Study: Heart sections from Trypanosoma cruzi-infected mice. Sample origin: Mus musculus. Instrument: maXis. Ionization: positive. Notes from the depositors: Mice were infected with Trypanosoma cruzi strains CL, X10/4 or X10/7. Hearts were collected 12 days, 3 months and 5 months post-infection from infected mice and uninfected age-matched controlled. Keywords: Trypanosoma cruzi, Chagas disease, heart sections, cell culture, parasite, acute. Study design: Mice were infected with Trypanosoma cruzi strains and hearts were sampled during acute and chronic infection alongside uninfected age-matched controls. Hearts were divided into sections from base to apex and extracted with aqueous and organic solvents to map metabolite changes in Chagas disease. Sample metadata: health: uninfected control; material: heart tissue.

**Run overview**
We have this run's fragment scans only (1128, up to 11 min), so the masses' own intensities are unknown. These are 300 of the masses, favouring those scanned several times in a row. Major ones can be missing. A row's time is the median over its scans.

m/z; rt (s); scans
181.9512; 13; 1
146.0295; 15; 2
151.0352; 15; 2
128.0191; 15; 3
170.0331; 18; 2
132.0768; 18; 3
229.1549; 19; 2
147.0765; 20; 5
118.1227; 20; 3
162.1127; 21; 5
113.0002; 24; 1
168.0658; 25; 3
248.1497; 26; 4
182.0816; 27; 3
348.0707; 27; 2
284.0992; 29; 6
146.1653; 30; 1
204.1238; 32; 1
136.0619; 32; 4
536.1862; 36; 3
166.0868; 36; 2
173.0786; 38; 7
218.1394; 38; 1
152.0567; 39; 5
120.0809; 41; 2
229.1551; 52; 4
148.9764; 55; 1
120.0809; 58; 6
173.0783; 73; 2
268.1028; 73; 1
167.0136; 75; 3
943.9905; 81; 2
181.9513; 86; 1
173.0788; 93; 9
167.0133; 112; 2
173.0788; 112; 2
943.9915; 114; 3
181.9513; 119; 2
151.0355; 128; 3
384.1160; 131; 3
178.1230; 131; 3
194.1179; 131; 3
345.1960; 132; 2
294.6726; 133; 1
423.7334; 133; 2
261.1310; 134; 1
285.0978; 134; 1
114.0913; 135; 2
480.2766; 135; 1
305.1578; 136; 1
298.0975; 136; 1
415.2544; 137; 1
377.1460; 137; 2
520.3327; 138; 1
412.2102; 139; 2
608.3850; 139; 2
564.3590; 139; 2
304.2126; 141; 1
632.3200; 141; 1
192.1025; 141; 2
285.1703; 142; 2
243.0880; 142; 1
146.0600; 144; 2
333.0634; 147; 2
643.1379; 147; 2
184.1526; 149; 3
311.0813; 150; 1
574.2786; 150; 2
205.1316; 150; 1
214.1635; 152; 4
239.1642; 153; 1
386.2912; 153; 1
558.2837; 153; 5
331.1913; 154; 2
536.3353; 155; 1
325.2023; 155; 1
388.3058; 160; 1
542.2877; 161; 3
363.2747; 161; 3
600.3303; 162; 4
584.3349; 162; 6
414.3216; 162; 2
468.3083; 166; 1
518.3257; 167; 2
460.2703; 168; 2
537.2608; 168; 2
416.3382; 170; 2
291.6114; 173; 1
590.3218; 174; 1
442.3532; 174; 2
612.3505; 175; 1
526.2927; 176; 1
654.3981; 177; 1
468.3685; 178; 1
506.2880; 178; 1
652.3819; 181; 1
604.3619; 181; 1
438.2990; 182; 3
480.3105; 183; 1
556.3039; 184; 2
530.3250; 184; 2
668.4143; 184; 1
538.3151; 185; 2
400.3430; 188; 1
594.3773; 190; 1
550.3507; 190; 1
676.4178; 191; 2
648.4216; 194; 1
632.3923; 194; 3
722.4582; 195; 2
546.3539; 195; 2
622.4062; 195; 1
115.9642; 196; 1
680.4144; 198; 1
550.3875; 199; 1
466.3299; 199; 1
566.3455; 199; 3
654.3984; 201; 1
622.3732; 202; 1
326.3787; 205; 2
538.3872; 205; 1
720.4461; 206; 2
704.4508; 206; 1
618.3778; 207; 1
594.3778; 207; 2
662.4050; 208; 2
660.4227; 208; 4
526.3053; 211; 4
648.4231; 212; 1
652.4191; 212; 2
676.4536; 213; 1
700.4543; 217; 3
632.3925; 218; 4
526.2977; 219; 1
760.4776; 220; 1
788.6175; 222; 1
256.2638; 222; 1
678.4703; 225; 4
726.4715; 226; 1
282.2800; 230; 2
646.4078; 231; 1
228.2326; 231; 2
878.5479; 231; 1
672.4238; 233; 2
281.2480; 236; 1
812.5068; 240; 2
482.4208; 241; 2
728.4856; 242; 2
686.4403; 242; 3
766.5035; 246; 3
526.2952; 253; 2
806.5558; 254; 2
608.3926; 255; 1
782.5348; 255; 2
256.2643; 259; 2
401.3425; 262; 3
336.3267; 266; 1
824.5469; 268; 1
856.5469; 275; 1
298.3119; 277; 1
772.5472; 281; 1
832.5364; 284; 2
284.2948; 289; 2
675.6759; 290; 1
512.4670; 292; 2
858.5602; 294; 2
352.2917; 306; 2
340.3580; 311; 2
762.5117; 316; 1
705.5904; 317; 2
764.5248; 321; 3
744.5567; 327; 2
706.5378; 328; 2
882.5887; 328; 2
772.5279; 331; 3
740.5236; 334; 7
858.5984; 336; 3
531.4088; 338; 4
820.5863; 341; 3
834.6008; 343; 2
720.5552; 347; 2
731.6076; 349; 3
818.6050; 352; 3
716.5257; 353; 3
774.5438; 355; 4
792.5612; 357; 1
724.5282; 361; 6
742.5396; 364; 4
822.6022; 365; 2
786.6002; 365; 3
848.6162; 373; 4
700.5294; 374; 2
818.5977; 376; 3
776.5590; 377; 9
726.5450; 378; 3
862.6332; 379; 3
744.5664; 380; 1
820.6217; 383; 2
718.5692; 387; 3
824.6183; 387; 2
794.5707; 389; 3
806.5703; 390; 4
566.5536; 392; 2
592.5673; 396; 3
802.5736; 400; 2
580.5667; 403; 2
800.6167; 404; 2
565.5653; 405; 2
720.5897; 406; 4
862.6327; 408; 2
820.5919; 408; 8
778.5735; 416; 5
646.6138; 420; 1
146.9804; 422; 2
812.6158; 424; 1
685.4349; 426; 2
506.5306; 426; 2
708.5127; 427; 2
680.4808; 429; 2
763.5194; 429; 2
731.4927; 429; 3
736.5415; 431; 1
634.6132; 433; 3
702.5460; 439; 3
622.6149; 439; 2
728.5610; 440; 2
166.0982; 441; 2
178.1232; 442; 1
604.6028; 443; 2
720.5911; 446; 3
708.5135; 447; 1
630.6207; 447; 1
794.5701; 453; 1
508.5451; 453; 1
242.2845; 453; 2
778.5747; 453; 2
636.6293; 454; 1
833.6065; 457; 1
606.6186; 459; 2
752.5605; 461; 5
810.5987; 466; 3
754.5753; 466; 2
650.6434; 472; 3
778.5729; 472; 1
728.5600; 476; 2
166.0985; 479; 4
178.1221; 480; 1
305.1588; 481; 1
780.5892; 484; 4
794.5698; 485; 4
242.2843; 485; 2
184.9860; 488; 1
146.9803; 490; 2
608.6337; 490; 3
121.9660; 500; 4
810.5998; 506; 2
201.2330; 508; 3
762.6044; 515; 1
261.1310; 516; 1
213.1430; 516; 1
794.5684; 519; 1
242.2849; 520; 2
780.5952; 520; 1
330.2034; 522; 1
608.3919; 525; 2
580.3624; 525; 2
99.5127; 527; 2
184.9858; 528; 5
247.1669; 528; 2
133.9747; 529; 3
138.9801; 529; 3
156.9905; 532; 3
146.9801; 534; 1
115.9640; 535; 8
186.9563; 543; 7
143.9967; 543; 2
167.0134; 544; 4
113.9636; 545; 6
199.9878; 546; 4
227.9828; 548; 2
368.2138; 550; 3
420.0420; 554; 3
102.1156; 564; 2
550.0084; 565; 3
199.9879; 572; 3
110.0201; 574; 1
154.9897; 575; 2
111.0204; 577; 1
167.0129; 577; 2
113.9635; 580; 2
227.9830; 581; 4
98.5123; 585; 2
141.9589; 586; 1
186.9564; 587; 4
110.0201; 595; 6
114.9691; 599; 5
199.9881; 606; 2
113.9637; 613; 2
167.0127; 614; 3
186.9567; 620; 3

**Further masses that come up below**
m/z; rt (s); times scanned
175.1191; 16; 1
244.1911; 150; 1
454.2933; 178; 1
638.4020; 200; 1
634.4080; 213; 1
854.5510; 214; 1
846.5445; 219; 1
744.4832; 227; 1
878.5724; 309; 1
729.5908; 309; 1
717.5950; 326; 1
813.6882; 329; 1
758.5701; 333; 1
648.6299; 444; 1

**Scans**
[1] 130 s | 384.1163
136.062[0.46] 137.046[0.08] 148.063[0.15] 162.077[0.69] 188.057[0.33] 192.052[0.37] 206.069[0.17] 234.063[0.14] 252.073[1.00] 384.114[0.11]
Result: Neutral formula C14H17N5O8 ([M+H]+); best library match S-N6-succinyladenosine, SMILES c1nc2c(NC(CC(=O)O)C(=O)O)ncnc2n1C1OC(CO)C(O)C1O. Isomers are not excluded.
Annotated peaks: 136.062 C5H6N5+ protonated adenine; 148.063 C8H8N2O+•; 162.077 C7H8N5+; 188.057 C8H6N5O+; 192.052 C7H6N5O2+; 206.069 C10H10N2O3+•; 234.063 C11H10N2O4+•; 252.073 C9H10N5O4+; 384.114 precursor

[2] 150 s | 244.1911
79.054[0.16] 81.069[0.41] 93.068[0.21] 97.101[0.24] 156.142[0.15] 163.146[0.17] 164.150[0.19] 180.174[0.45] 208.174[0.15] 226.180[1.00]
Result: Tentatively N-Undecanoylglycine, CCCCCCCCCCC(=O)NCC(=O)O or a related isomer (C13H25NO3, [M+H]+).
Structure candidates for C13H25NO3 [M+H]+, most likely first: N-Undecanoylglycine, CCCCCCCCCCC(=O)NCC(=O)O: 0.44; none of these: 0.56
Annotated peaks: 79.054 C6H7+; 81.069 C6H9+; 97.101 C7H13+; 180.174 C12H22N+; 226.180 C13H24NO2+

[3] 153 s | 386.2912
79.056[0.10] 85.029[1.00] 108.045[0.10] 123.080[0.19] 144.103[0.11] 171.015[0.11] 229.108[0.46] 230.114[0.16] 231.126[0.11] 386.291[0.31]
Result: [M+H]+ of CAR 14:1;O, C21H39NO5 (rule-based lipid annotation).
Annotated peaks: 85.029 C4H5O2+; 108.045 C6H6NO+; 123.080 C8H11O+; 386.291 precursor

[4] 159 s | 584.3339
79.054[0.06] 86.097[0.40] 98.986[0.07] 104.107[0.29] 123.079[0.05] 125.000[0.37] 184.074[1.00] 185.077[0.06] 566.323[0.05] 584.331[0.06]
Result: Tentatively the lipid LPC 22:6;O (C30H50NO8P, [M+H]+).
Annotated peaks: 79.054 C6H7+; 86.097 C5H12N+; 104.107 C5H14NO+; 566.323 C30H49NO7P+; 584.331 precursor

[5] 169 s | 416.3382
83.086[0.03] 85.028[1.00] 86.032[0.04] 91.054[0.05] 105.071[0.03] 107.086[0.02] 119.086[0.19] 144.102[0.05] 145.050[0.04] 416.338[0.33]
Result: Level 3: CAR 16:0;O | C23H45NO5 | [M+H]+.
Annotated peaks: 85.028 C4H5O2+; 91.054 C7H7+; 119.086 C9H11+; 144.102 C7H14NO2+; 416.338 precursor

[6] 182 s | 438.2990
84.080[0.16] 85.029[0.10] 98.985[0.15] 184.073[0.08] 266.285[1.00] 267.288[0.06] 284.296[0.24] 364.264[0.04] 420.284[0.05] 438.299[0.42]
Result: Level 3: C21H44NO6P | [M+H]+ | LPE O-16:1 or isomer. Class: ether lysophosphatidylethanolamine.
Annotated peaks: 84.080 C5H10N+; 98.985 H4O4P+; 266.285 C18H36N+; 284.296 C18H38NO+; 438.299 precursor

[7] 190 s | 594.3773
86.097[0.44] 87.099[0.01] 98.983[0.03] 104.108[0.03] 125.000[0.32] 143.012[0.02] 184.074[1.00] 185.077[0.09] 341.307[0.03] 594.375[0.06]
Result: Probably PC 21:1;O, C29H57NO9P, as [M]+.
Annotated peaks: 86.097 C5H12N+; 594.375 precursor

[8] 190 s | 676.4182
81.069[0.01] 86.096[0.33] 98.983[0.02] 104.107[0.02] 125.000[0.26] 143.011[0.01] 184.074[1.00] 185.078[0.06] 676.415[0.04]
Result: Tentatively the lipid PC 26:3;O2 (C34H62NO10P, [M+H]+).
Annotated peaks: 86.096 C5H12N+; 676.415 precursor

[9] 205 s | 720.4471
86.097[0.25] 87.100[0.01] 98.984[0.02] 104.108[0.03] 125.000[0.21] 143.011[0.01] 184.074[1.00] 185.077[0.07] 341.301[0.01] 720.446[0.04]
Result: Probably PC 28:3;O3, C36H66NO11P, as [M+H]+.
Annotated peaks: 86.097 C5H12N+; 720.446 precursor

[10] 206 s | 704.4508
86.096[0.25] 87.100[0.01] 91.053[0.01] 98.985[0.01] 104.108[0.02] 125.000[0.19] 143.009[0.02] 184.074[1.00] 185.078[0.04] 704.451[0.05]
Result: Tentatively the lipid PC 28:3;O2 (C36H66NO10P, [M+H]+).
Annotated peaks: 86.096 C5H12N+; 704.451 precursor

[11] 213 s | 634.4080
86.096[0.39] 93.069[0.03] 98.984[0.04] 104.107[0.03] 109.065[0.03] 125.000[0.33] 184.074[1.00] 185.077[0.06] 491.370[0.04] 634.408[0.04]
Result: Tentatively the lipid PC 24:2;O (C32H60NO9P, [M+H]+).
Annotated peaks: 86.096 C5H12N+; 98.984 H4O4P+; 634.408 precursor

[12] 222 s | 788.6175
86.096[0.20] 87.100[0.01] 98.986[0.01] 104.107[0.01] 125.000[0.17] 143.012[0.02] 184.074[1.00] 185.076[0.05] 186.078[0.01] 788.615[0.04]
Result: PC 36:1, C44H86NO8P, [M+H]+; phosphatidylcholine by its class-specific fragments.
Annotated peaks: 86.096 C5H12N+; 788.615 precursor

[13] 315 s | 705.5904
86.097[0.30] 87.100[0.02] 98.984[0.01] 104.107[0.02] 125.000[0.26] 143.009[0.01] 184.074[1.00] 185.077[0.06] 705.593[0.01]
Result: Lipid: SM 34:0;O2 (C39H81N2O6P, [M+H]+).
Annotated peaks: 86.097 C5H12N+; 705.593 precursor

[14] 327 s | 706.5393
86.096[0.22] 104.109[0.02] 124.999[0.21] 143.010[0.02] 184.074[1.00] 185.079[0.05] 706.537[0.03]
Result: phosphatidylcholine; PC 30:0; C38H76NO8P; [M+H]+.
Annotated peaks: 86.096 C5H12N+; 706.537 precursor

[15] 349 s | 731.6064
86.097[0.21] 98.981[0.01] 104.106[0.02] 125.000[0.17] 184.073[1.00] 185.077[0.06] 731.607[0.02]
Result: SM 36:1;O2, C41H83N2O6P, [M+H]+; sphingomyelin by its class-specific fragments.
Annotated peaks: 86.097 C5H12N+; 731.607 precursor

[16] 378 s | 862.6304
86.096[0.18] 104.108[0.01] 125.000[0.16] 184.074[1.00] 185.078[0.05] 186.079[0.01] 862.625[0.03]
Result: Fragments are those of a phosphatidylcholine. Mass fits PC 42:6, C50H88NO8P, as [M+H]+.
Annotated peaks: 86.096 C5H12N+; 862.625 precursor

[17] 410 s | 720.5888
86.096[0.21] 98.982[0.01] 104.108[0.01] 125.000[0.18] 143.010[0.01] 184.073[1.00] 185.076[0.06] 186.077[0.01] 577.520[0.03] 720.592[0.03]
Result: Lipid: PC O-32:0 (C40H82NO7P, [M+H]+).
Annotated peaks: 86.096 C5H12N+; 720.592 precursor

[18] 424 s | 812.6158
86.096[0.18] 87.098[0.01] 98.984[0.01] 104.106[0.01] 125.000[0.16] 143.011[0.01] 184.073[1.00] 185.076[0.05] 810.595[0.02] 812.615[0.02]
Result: Level 3: PC 38:3 | C46H86NO8P | [M+H]+.
Annotated peaks: 86.096 C5H12N+; 812.615 precursor

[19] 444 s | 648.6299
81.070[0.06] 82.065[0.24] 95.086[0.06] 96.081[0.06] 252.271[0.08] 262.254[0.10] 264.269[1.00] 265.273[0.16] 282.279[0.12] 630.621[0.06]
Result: The fragments point to ceramide: Cer 18:1;O2/24:1, C42H81NO3, [M+H]+.
Annotated peaks: 81.070 C6H9+; 82.065 C5H8N+; 95.086 C7H11+; 96.081 C6H10N+; 262.254 C18H32N+; 264.269 C18H34N+; 282.279 C18H36NO+; 630.621 C42H80NO2+

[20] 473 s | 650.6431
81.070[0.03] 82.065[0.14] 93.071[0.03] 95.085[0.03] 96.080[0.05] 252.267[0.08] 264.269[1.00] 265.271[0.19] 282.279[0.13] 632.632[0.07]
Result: ceramide; Cer 18:1;O2/24:0; C42H83NO3; [M+H]+.
Annotated peaks: 82.065 C5H8N+; 96.080 C6H10N+; 252.267 C17H34N+; 264.269 C18H34N+; 282.279 C18H36NO+; 632.632 C42H82NO2+

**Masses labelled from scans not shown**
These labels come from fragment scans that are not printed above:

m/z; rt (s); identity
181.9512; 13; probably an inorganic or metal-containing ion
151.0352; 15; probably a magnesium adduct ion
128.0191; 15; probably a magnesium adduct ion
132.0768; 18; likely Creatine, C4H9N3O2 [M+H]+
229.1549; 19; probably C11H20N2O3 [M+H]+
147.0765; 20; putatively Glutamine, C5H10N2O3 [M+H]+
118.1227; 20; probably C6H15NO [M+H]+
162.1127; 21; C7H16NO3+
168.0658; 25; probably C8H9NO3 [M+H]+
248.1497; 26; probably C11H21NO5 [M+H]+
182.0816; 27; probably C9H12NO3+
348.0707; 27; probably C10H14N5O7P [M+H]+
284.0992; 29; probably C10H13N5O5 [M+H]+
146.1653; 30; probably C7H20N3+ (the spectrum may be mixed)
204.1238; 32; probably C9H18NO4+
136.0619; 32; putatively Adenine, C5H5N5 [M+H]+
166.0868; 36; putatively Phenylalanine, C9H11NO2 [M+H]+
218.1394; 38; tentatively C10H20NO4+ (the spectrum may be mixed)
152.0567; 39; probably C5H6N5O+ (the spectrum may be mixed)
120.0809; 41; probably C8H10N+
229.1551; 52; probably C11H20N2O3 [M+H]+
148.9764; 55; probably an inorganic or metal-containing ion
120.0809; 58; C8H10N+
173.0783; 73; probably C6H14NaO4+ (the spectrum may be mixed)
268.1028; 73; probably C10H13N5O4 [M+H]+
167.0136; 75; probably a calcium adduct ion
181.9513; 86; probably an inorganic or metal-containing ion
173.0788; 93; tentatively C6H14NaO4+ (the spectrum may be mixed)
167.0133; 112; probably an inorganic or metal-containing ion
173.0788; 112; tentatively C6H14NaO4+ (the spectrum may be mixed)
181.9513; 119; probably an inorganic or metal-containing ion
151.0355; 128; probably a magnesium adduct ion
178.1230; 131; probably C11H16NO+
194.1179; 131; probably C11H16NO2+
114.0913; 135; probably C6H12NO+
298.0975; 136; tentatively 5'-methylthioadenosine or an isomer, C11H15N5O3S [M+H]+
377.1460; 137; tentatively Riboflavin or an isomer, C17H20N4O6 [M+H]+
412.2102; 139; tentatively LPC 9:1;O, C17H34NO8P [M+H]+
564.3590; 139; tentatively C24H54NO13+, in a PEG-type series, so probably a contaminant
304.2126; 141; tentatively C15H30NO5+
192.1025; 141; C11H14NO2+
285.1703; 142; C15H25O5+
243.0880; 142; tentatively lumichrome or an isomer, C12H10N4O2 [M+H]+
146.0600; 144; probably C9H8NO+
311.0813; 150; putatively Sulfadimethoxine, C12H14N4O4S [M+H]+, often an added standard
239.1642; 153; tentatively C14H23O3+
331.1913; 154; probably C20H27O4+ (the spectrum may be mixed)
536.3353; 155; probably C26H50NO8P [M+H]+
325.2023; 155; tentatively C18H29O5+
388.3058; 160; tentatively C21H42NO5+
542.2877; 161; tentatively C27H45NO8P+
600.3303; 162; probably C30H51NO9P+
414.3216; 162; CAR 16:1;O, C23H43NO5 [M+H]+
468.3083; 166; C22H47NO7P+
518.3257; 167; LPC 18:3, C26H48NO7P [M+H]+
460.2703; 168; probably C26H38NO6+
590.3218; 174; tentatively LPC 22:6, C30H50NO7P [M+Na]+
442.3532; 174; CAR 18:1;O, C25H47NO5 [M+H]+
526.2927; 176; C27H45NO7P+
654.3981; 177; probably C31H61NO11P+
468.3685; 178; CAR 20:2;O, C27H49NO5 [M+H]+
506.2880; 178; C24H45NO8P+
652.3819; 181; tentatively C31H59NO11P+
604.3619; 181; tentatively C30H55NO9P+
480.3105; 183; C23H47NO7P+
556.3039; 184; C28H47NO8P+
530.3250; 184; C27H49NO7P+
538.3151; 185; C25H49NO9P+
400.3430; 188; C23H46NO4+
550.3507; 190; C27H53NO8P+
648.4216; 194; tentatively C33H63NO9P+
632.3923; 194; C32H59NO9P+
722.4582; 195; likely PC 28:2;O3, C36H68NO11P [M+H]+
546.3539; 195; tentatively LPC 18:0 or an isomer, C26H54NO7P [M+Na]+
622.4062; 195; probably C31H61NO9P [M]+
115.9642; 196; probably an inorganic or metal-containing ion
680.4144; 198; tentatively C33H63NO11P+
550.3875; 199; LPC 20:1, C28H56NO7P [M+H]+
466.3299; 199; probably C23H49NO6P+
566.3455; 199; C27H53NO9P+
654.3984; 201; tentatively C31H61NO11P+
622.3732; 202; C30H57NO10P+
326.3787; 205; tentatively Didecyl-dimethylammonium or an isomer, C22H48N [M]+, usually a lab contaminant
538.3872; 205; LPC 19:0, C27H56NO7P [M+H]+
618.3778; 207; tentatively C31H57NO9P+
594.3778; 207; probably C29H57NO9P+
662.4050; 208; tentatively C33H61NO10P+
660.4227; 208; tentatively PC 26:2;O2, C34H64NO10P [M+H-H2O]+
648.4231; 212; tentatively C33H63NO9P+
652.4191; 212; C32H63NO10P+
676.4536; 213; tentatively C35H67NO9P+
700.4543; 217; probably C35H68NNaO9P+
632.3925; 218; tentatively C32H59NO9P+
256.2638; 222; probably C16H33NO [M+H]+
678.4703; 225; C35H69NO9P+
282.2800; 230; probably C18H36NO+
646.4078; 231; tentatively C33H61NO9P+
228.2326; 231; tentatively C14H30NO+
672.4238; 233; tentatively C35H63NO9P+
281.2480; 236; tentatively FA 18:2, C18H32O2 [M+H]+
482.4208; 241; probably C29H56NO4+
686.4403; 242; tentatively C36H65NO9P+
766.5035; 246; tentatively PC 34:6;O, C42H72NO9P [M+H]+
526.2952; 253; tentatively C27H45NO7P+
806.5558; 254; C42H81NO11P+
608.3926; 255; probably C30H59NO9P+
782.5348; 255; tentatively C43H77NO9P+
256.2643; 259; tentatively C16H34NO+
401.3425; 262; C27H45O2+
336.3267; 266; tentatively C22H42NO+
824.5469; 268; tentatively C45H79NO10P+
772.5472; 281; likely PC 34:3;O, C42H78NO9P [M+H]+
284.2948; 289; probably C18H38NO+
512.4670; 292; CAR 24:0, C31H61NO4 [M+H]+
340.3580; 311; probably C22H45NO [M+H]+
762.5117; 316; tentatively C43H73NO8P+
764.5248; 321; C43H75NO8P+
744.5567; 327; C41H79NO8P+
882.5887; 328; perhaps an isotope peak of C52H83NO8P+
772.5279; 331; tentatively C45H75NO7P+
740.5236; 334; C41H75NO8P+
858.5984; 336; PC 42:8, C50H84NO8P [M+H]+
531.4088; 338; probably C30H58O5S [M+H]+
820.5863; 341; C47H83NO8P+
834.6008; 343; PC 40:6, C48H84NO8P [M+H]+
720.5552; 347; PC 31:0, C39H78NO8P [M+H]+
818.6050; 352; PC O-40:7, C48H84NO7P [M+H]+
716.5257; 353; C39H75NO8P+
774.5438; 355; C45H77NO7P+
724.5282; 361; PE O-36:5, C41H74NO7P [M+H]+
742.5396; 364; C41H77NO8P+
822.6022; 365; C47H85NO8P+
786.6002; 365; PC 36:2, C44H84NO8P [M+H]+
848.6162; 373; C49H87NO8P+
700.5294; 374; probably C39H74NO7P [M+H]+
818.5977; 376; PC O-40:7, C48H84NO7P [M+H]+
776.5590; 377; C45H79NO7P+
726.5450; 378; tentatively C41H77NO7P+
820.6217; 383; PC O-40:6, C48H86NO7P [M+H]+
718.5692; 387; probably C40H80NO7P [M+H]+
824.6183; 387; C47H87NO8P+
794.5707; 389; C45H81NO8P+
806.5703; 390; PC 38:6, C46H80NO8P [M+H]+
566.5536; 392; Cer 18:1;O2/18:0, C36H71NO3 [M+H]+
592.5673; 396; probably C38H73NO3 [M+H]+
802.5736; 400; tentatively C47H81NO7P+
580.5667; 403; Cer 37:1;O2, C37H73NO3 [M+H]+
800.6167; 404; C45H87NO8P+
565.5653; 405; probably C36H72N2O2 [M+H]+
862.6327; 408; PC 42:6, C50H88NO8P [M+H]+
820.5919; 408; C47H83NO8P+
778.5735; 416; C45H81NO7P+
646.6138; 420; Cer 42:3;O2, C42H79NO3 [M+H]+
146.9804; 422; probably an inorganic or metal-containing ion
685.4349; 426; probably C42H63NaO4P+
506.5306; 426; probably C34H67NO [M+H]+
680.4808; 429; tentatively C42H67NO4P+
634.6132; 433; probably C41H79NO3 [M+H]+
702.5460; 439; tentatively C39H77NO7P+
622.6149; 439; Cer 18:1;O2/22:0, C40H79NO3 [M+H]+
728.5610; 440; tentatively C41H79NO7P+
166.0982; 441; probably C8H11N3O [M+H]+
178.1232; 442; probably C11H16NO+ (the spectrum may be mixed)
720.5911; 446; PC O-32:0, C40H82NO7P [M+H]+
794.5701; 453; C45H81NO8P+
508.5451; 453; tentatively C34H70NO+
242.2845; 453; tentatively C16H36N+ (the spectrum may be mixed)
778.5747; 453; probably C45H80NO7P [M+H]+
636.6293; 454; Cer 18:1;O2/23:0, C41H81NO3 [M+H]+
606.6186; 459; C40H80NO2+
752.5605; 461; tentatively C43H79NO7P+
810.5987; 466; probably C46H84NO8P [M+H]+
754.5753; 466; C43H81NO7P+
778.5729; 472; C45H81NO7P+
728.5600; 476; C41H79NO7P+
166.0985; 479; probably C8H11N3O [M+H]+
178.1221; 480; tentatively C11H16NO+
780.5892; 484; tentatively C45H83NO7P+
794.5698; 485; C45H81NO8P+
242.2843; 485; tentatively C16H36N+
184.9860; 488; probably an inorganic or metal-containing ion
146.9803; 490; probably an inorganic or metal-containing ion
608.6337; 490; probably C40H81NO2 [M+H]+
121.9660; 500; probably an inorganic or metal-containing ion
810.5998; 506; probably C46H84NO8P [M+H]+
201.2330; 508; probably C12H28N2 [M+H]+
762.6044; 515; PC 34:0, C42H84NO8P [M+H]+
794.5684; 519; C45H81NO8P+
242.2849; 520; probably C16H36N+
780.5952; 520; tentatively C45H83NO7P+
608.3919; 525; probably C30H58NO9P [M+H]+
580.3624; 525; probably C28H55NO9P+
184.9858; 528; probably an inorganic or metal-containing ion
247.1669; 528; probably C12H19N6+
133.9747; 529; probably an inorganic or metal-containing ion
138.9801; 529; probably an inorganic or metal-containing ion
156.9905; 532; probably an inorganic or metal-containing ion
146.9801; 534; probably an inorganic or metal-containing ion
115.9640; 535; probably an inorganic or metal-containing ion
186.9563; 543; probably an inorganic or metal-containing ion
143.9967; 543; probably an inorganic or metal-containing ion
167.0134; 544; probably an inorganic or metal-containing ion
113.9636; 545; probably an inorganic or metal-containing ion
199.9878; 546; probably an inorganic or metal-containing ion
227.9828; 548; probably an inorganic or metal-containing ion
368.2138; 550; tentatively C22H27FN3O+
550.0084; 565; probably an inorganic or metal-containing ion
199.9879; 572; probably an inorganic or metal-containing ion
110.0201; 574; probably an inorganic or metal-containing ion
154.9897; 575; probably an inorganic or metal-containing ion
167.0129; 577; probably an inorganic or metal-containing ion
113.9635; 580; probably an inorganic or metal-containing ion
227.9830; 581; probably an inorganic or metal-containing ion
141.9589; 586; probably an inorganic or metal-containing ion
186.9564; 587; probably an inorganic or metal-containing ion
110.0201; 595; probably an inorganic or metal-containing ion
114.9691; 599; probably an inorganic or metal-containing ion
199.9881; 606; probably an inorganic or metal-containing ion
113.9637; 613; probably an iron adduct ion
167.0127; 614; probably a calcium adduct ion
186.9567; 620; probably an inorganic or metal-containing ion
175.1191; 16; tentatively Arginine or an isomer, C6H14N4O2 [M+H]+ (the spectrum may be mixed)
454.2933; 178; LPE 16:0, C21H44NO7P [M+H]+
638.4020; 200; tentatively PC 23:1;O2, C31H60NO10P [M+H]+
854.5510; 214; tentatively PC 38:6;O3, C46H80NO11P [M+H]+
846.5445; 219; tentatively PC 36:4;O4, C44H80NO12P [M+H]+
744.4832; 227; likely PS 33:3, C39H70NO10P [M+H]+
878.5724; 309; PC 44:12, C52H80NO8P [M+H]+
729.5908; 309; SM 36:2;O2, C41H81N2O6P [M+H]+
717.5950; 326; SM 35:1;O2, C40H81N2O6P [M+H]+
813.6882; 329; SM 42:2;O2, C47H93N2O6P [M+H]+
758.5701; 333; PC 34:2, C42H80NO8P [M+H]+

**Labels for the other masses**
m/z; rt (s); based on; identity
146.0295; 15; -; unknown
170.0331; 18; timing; probably [M+K]+ of the molecule that gives 132.0768 (likely Creatine)
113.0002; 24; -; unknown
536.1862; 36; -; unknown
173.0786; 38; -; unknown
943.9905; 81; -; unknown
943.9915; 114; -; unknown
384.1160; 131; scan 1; putatively S-N6-succinyladenosine, C14H17N5O8 [M+H]+
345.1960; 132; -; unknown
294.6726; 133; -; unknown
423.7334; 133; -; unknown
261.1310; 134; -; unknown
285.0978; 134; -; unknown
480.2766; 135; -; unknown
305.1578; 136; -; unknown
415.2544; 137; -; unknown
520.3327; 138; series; probably an ethoxylated polymer, in a series 44.026 Da apart in neutral mass
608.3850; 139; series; probably an ethoxylated polymer, in a series 44.026 Da apart in neutral mass
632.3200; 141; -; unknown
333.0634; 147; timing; probably [M+Na]+ of the molecule that gives 311.0813 (putatively Sulfadimethoxine), often an added standard
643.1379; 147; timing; probably [2M+Na]+ of the molecule that gives 311.0813 (putatively Sulfadimethoxine), often an added standard
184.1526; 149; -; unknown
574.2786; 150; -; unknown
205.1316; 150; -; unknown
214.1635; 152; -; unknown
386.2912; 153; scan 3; CAR 14:1;O, C21H39NO5 [M+H]+
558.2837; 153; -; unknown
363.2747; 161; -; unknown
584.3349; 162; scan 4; tentatively LPC 22:6;O, C30H50NO8P [M+H]+
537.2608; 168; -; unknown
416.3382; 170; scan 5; CAR 16:0;O, C23H45NO5 [M+H]+
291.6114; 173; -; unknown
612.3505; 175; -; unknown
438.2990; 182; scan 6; tentatively LPE O-16:1 or an isomer, C21H44NO6P [M+H]+
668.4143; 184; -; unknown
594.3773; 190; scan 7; likely PC 21:1;O, C29H57NO9P [M]+
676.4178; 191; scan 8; tentatively PC 26:3;O2, C34H62NO10P [M+H]+
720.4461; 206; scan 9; likely PC 28:3;O3, C36H66NO11P [M+H]+
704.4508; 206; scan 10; tentatively PC 28:3;O2, C36H66NO10P [M+H]+
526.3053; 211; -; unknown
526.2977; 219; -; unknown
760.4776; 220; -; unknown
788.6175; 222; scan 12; PC 36:1, C44H86NO8P [M+H]+
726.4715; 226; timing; probably [M+H-H2O]+ of the molecule that gives 744.4832 (likely PS 33:3)
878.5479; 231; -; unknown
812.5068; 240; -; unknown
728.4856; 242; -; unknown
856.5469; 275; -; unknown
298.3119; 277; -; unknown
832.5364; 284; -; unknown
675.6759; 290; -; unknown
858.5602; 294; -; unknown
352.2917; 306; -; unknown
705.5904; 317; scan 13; SM 34:0;O2, C39H81N2O6P [M+H]+
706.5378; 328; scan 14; PC 30:0, C38H76NO8P [M+H]+
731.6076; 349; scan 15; SM 36:1;O2, C41H83N2O6P [M+H]+
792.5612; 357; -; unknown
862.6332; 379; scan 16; PC 42:6, C50H88NO8P [M+H]+
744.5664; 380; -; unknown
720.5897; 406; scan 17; PC O-32:0, C40H82NO7P [M+H]+
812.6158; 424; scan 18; PC 38:3, C46H86NO8P [M+H]+
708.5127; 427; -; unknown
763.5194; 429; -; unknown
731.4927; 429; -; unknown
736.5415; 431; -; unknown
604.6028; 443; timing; probably [M+H-H2O]+ of the molecule that gives 622.6149 (Cer 18:1;O2/22:0)
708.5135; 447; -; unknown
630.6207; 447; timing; probably [M+H-H2O]+ of the molecule that gives 648.6299 (Cer 18:1;O2/24:1)
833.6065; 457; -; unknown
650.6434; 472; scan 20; Cer 18:1;O2/24:0, C42H83NO3 [M+H]+
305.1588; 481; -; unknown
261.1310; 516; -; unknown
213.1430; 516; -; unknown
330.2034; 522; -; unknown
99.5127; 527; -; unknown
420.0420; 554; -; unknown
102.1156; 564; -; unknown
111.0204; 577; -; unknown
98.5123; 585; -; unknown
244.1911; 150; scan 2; tentatively N-Undecanoylglycine or an isomer, C13H25NO3 [M+H]+
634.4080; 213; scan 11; tentatively PC 24:2;O, C32H60NO9P [M+H]+
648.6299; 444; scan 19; Cer 18:1;O2/24:1, C42H81NO3 [M+H]+

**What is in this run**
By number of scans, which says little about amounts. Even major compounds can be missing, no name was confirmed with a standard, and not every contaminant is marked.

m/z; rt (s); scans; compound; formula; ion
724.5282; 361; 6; PE O-36:5; C41H74NO7P; [M+H]+
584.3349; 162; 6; tentatively LPC 22:6;O; C30H50NO8P; [M+H]+
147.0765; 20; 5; putatively Glutamine; C5H10N2O3; [M+H]+
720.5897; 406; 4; PC O-32:0; C40H82NO7P; [M+H]+
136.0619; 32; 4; putatively Adenine; C5H5N5; [M+H]+
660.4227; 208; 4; tentatively PC 26:2;O2; C34H64NO10P; [M+H-H2O]+
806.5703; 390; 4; PC 38:6; C46H80NO8P; [M+H]+
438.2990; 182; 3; tentatively LPE O-16:1 or an isomer; C21H44NO6P; [M+H]+
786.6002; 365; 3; PC 36:2; C44H84NO8P; [M+H]+
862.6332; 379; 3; PC 42:6; C50H88NO8P; [M+H]+
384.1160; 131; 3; putatively S-N6-succinyladenosine; C14H17N5O8; [M+H]+
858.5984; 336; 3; PC 42:8; C50H84NO8P; [M+H]+
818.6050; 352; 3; PC O-40:7; C48H84NO7P; [M+H]+
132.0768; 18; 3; likely Creatine; C4H9N3O2; [M+H]+
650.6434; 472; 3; Cer 18:1;O2/24:0; C42H83NO3; [M+H]+
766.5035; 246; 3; tentatively PC 34:6;O; C42H72NO9P; [M+H]+
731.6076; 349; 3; SM 36:1;O2; C41H83N2O6P; [M+H]+
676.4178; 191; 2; tentatively PC 26:3;O2; C34H62NO10P; [M+H]+
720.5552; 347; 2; PC 31:0; C39H78NO8P; [M+H]+
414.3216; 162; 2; CAR 16:1;O; C23H43NO5; [M+H]+
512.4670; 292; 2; CAR 24:0; C31H61NO4; [M+H]+
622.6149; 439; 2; Cer 18:1;O2/22:0; C40H79NO3; [M+H]+
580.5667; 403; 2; Cer 37:1;O2; C37H73NO3; [M+H]+
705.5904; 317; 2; SM 34:0;O2; C39H81N2O6P; [M+H]+
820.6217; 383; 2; PC O-40:6; C48H86NO7P; [M+H]+
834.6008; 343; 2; PC 40:6; C48H84NO8P; [M+H]+
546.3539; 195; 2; tentatively LPC 18:0 or an isomer; C26H54NO7P; [M+Na]+
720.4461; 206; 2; likely PC 28:3;O3; C36H66NO11P; [M+H]+
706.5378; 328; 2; PC 30:0; C38H76NO8P; [M+H]+
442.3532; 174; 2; CAR 18:1;O; C25H47NO5; [M+H]+
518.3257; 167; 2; LPC 18:3; C26H48NO7P; [M+H]+
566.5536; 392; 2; Cer 18:1;O2/18:0; C36H71NO3; [M+H]+
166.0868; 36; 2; putatively Phenylalanine; C9H11NO2; [M+H]+
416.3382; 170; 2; CAR 16:0;O; C23H45NO5; [M+H]+
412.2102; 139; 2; tentatively LPC 9:1;O; C17H34NO8P; [M+H]+
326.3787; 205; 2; tentatively Didecyl-dimethylammonium or an isomer, usually a lab contaminant; C22H48N; [M]+
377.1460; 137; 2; tentatively Riboflavin or an isomer; C17H20N4O6; [M+H]+
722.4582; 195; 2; likely PC 28:2;O3; C36H68NO11P; [M+H]+
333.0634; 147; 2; putatively Sulfadimethoxine, often an added standard; C12H14N4O4S; probably [M+Na]+
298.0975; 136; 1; tentatively 5'-methylthioadenosine or an isomer; C11H15N5O3S; [M+H]+
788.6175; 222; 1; PC 36:1; C44H86NO8P; [M+H]+
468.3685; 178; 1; CAR 20:2;O; C27H49NO5; [M+H]+
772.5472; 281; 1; likely PC 34:3;O; C42H78NO9P; [M+H]+
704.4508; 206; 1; tentatively PC 28:3;O2; C36H66NO10P; [M+H]+
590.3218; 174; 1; tentatively LPC 22:6; C30H50NO7P; [M+Na]+
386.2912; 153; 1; CAR 14:1;O; C21H39NO5; [M+H]+
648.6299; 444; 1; Cer 18:1;O2/24:1; C42H81NO3; [M+H]+
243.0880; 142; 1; tentatively lumichrome or an isomer; C12H10N4O2; [M+H]+
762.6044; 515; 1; PC 34:0; C42H84NO8P; [M+H]+
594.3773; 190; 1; likely PC 21:1;O; C29H57NO9P; [M]+
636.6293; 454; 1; Cer 18:1;O2/23:0; C41H81NO3; [M+H]+
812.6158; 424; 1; PC 38:3; C46H86NO8P; [M+H]+
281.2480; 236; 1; tentatively FA 18:2; C18H32O2; [M+H]+
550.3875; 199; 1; LPC 20:1; C28H56NO7P; [M+H]+
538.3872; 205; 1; LPC 19:0; C27H56NO7P; [M+H]+
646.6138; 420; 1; Cer 42:3;O2; C42H79NO3; [M+H]+
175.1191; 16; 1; tentatively Arginine or an isomer (the spectrum may be mixed); C6H14N4O2; [M+H]+
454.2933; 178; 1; LPE 16:0; C21H44NO7P; [M+H]+
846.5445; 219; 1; tentatively PC 36:4;O4; C44H80NO12P; [M+H]+
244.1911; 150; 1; tentatively N-Undecanoylglycine or an isomer; C13H25NO3; [M+H]+
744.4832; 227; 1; likely PS 33:3; C39H70NO10P; [M+H]+
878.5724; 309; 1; PC 44:12; C52H80NO8P; [M+H]+
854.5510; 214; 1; tentatively PC 38:6;O3; C46H80NO11P; [M+H]+
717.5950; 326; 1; SM 35:1;O2; C40H81N2O6P; [M+H]+
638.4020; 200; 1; tentatively PC 23:1;O2; C31H60NO10P; [M+H]+
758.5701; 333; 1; PC 34:2; C42H80NO8P; [M+H]+
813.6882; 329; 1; SM 42:2;O2; C47H93N2O6P; [M+H]+
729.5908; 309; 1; SM 36:2;O2; C41H81N2O6P; [M+H]+
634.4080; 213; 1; tentatively PC 24:2;O; C32H60NO9P; [M+H]+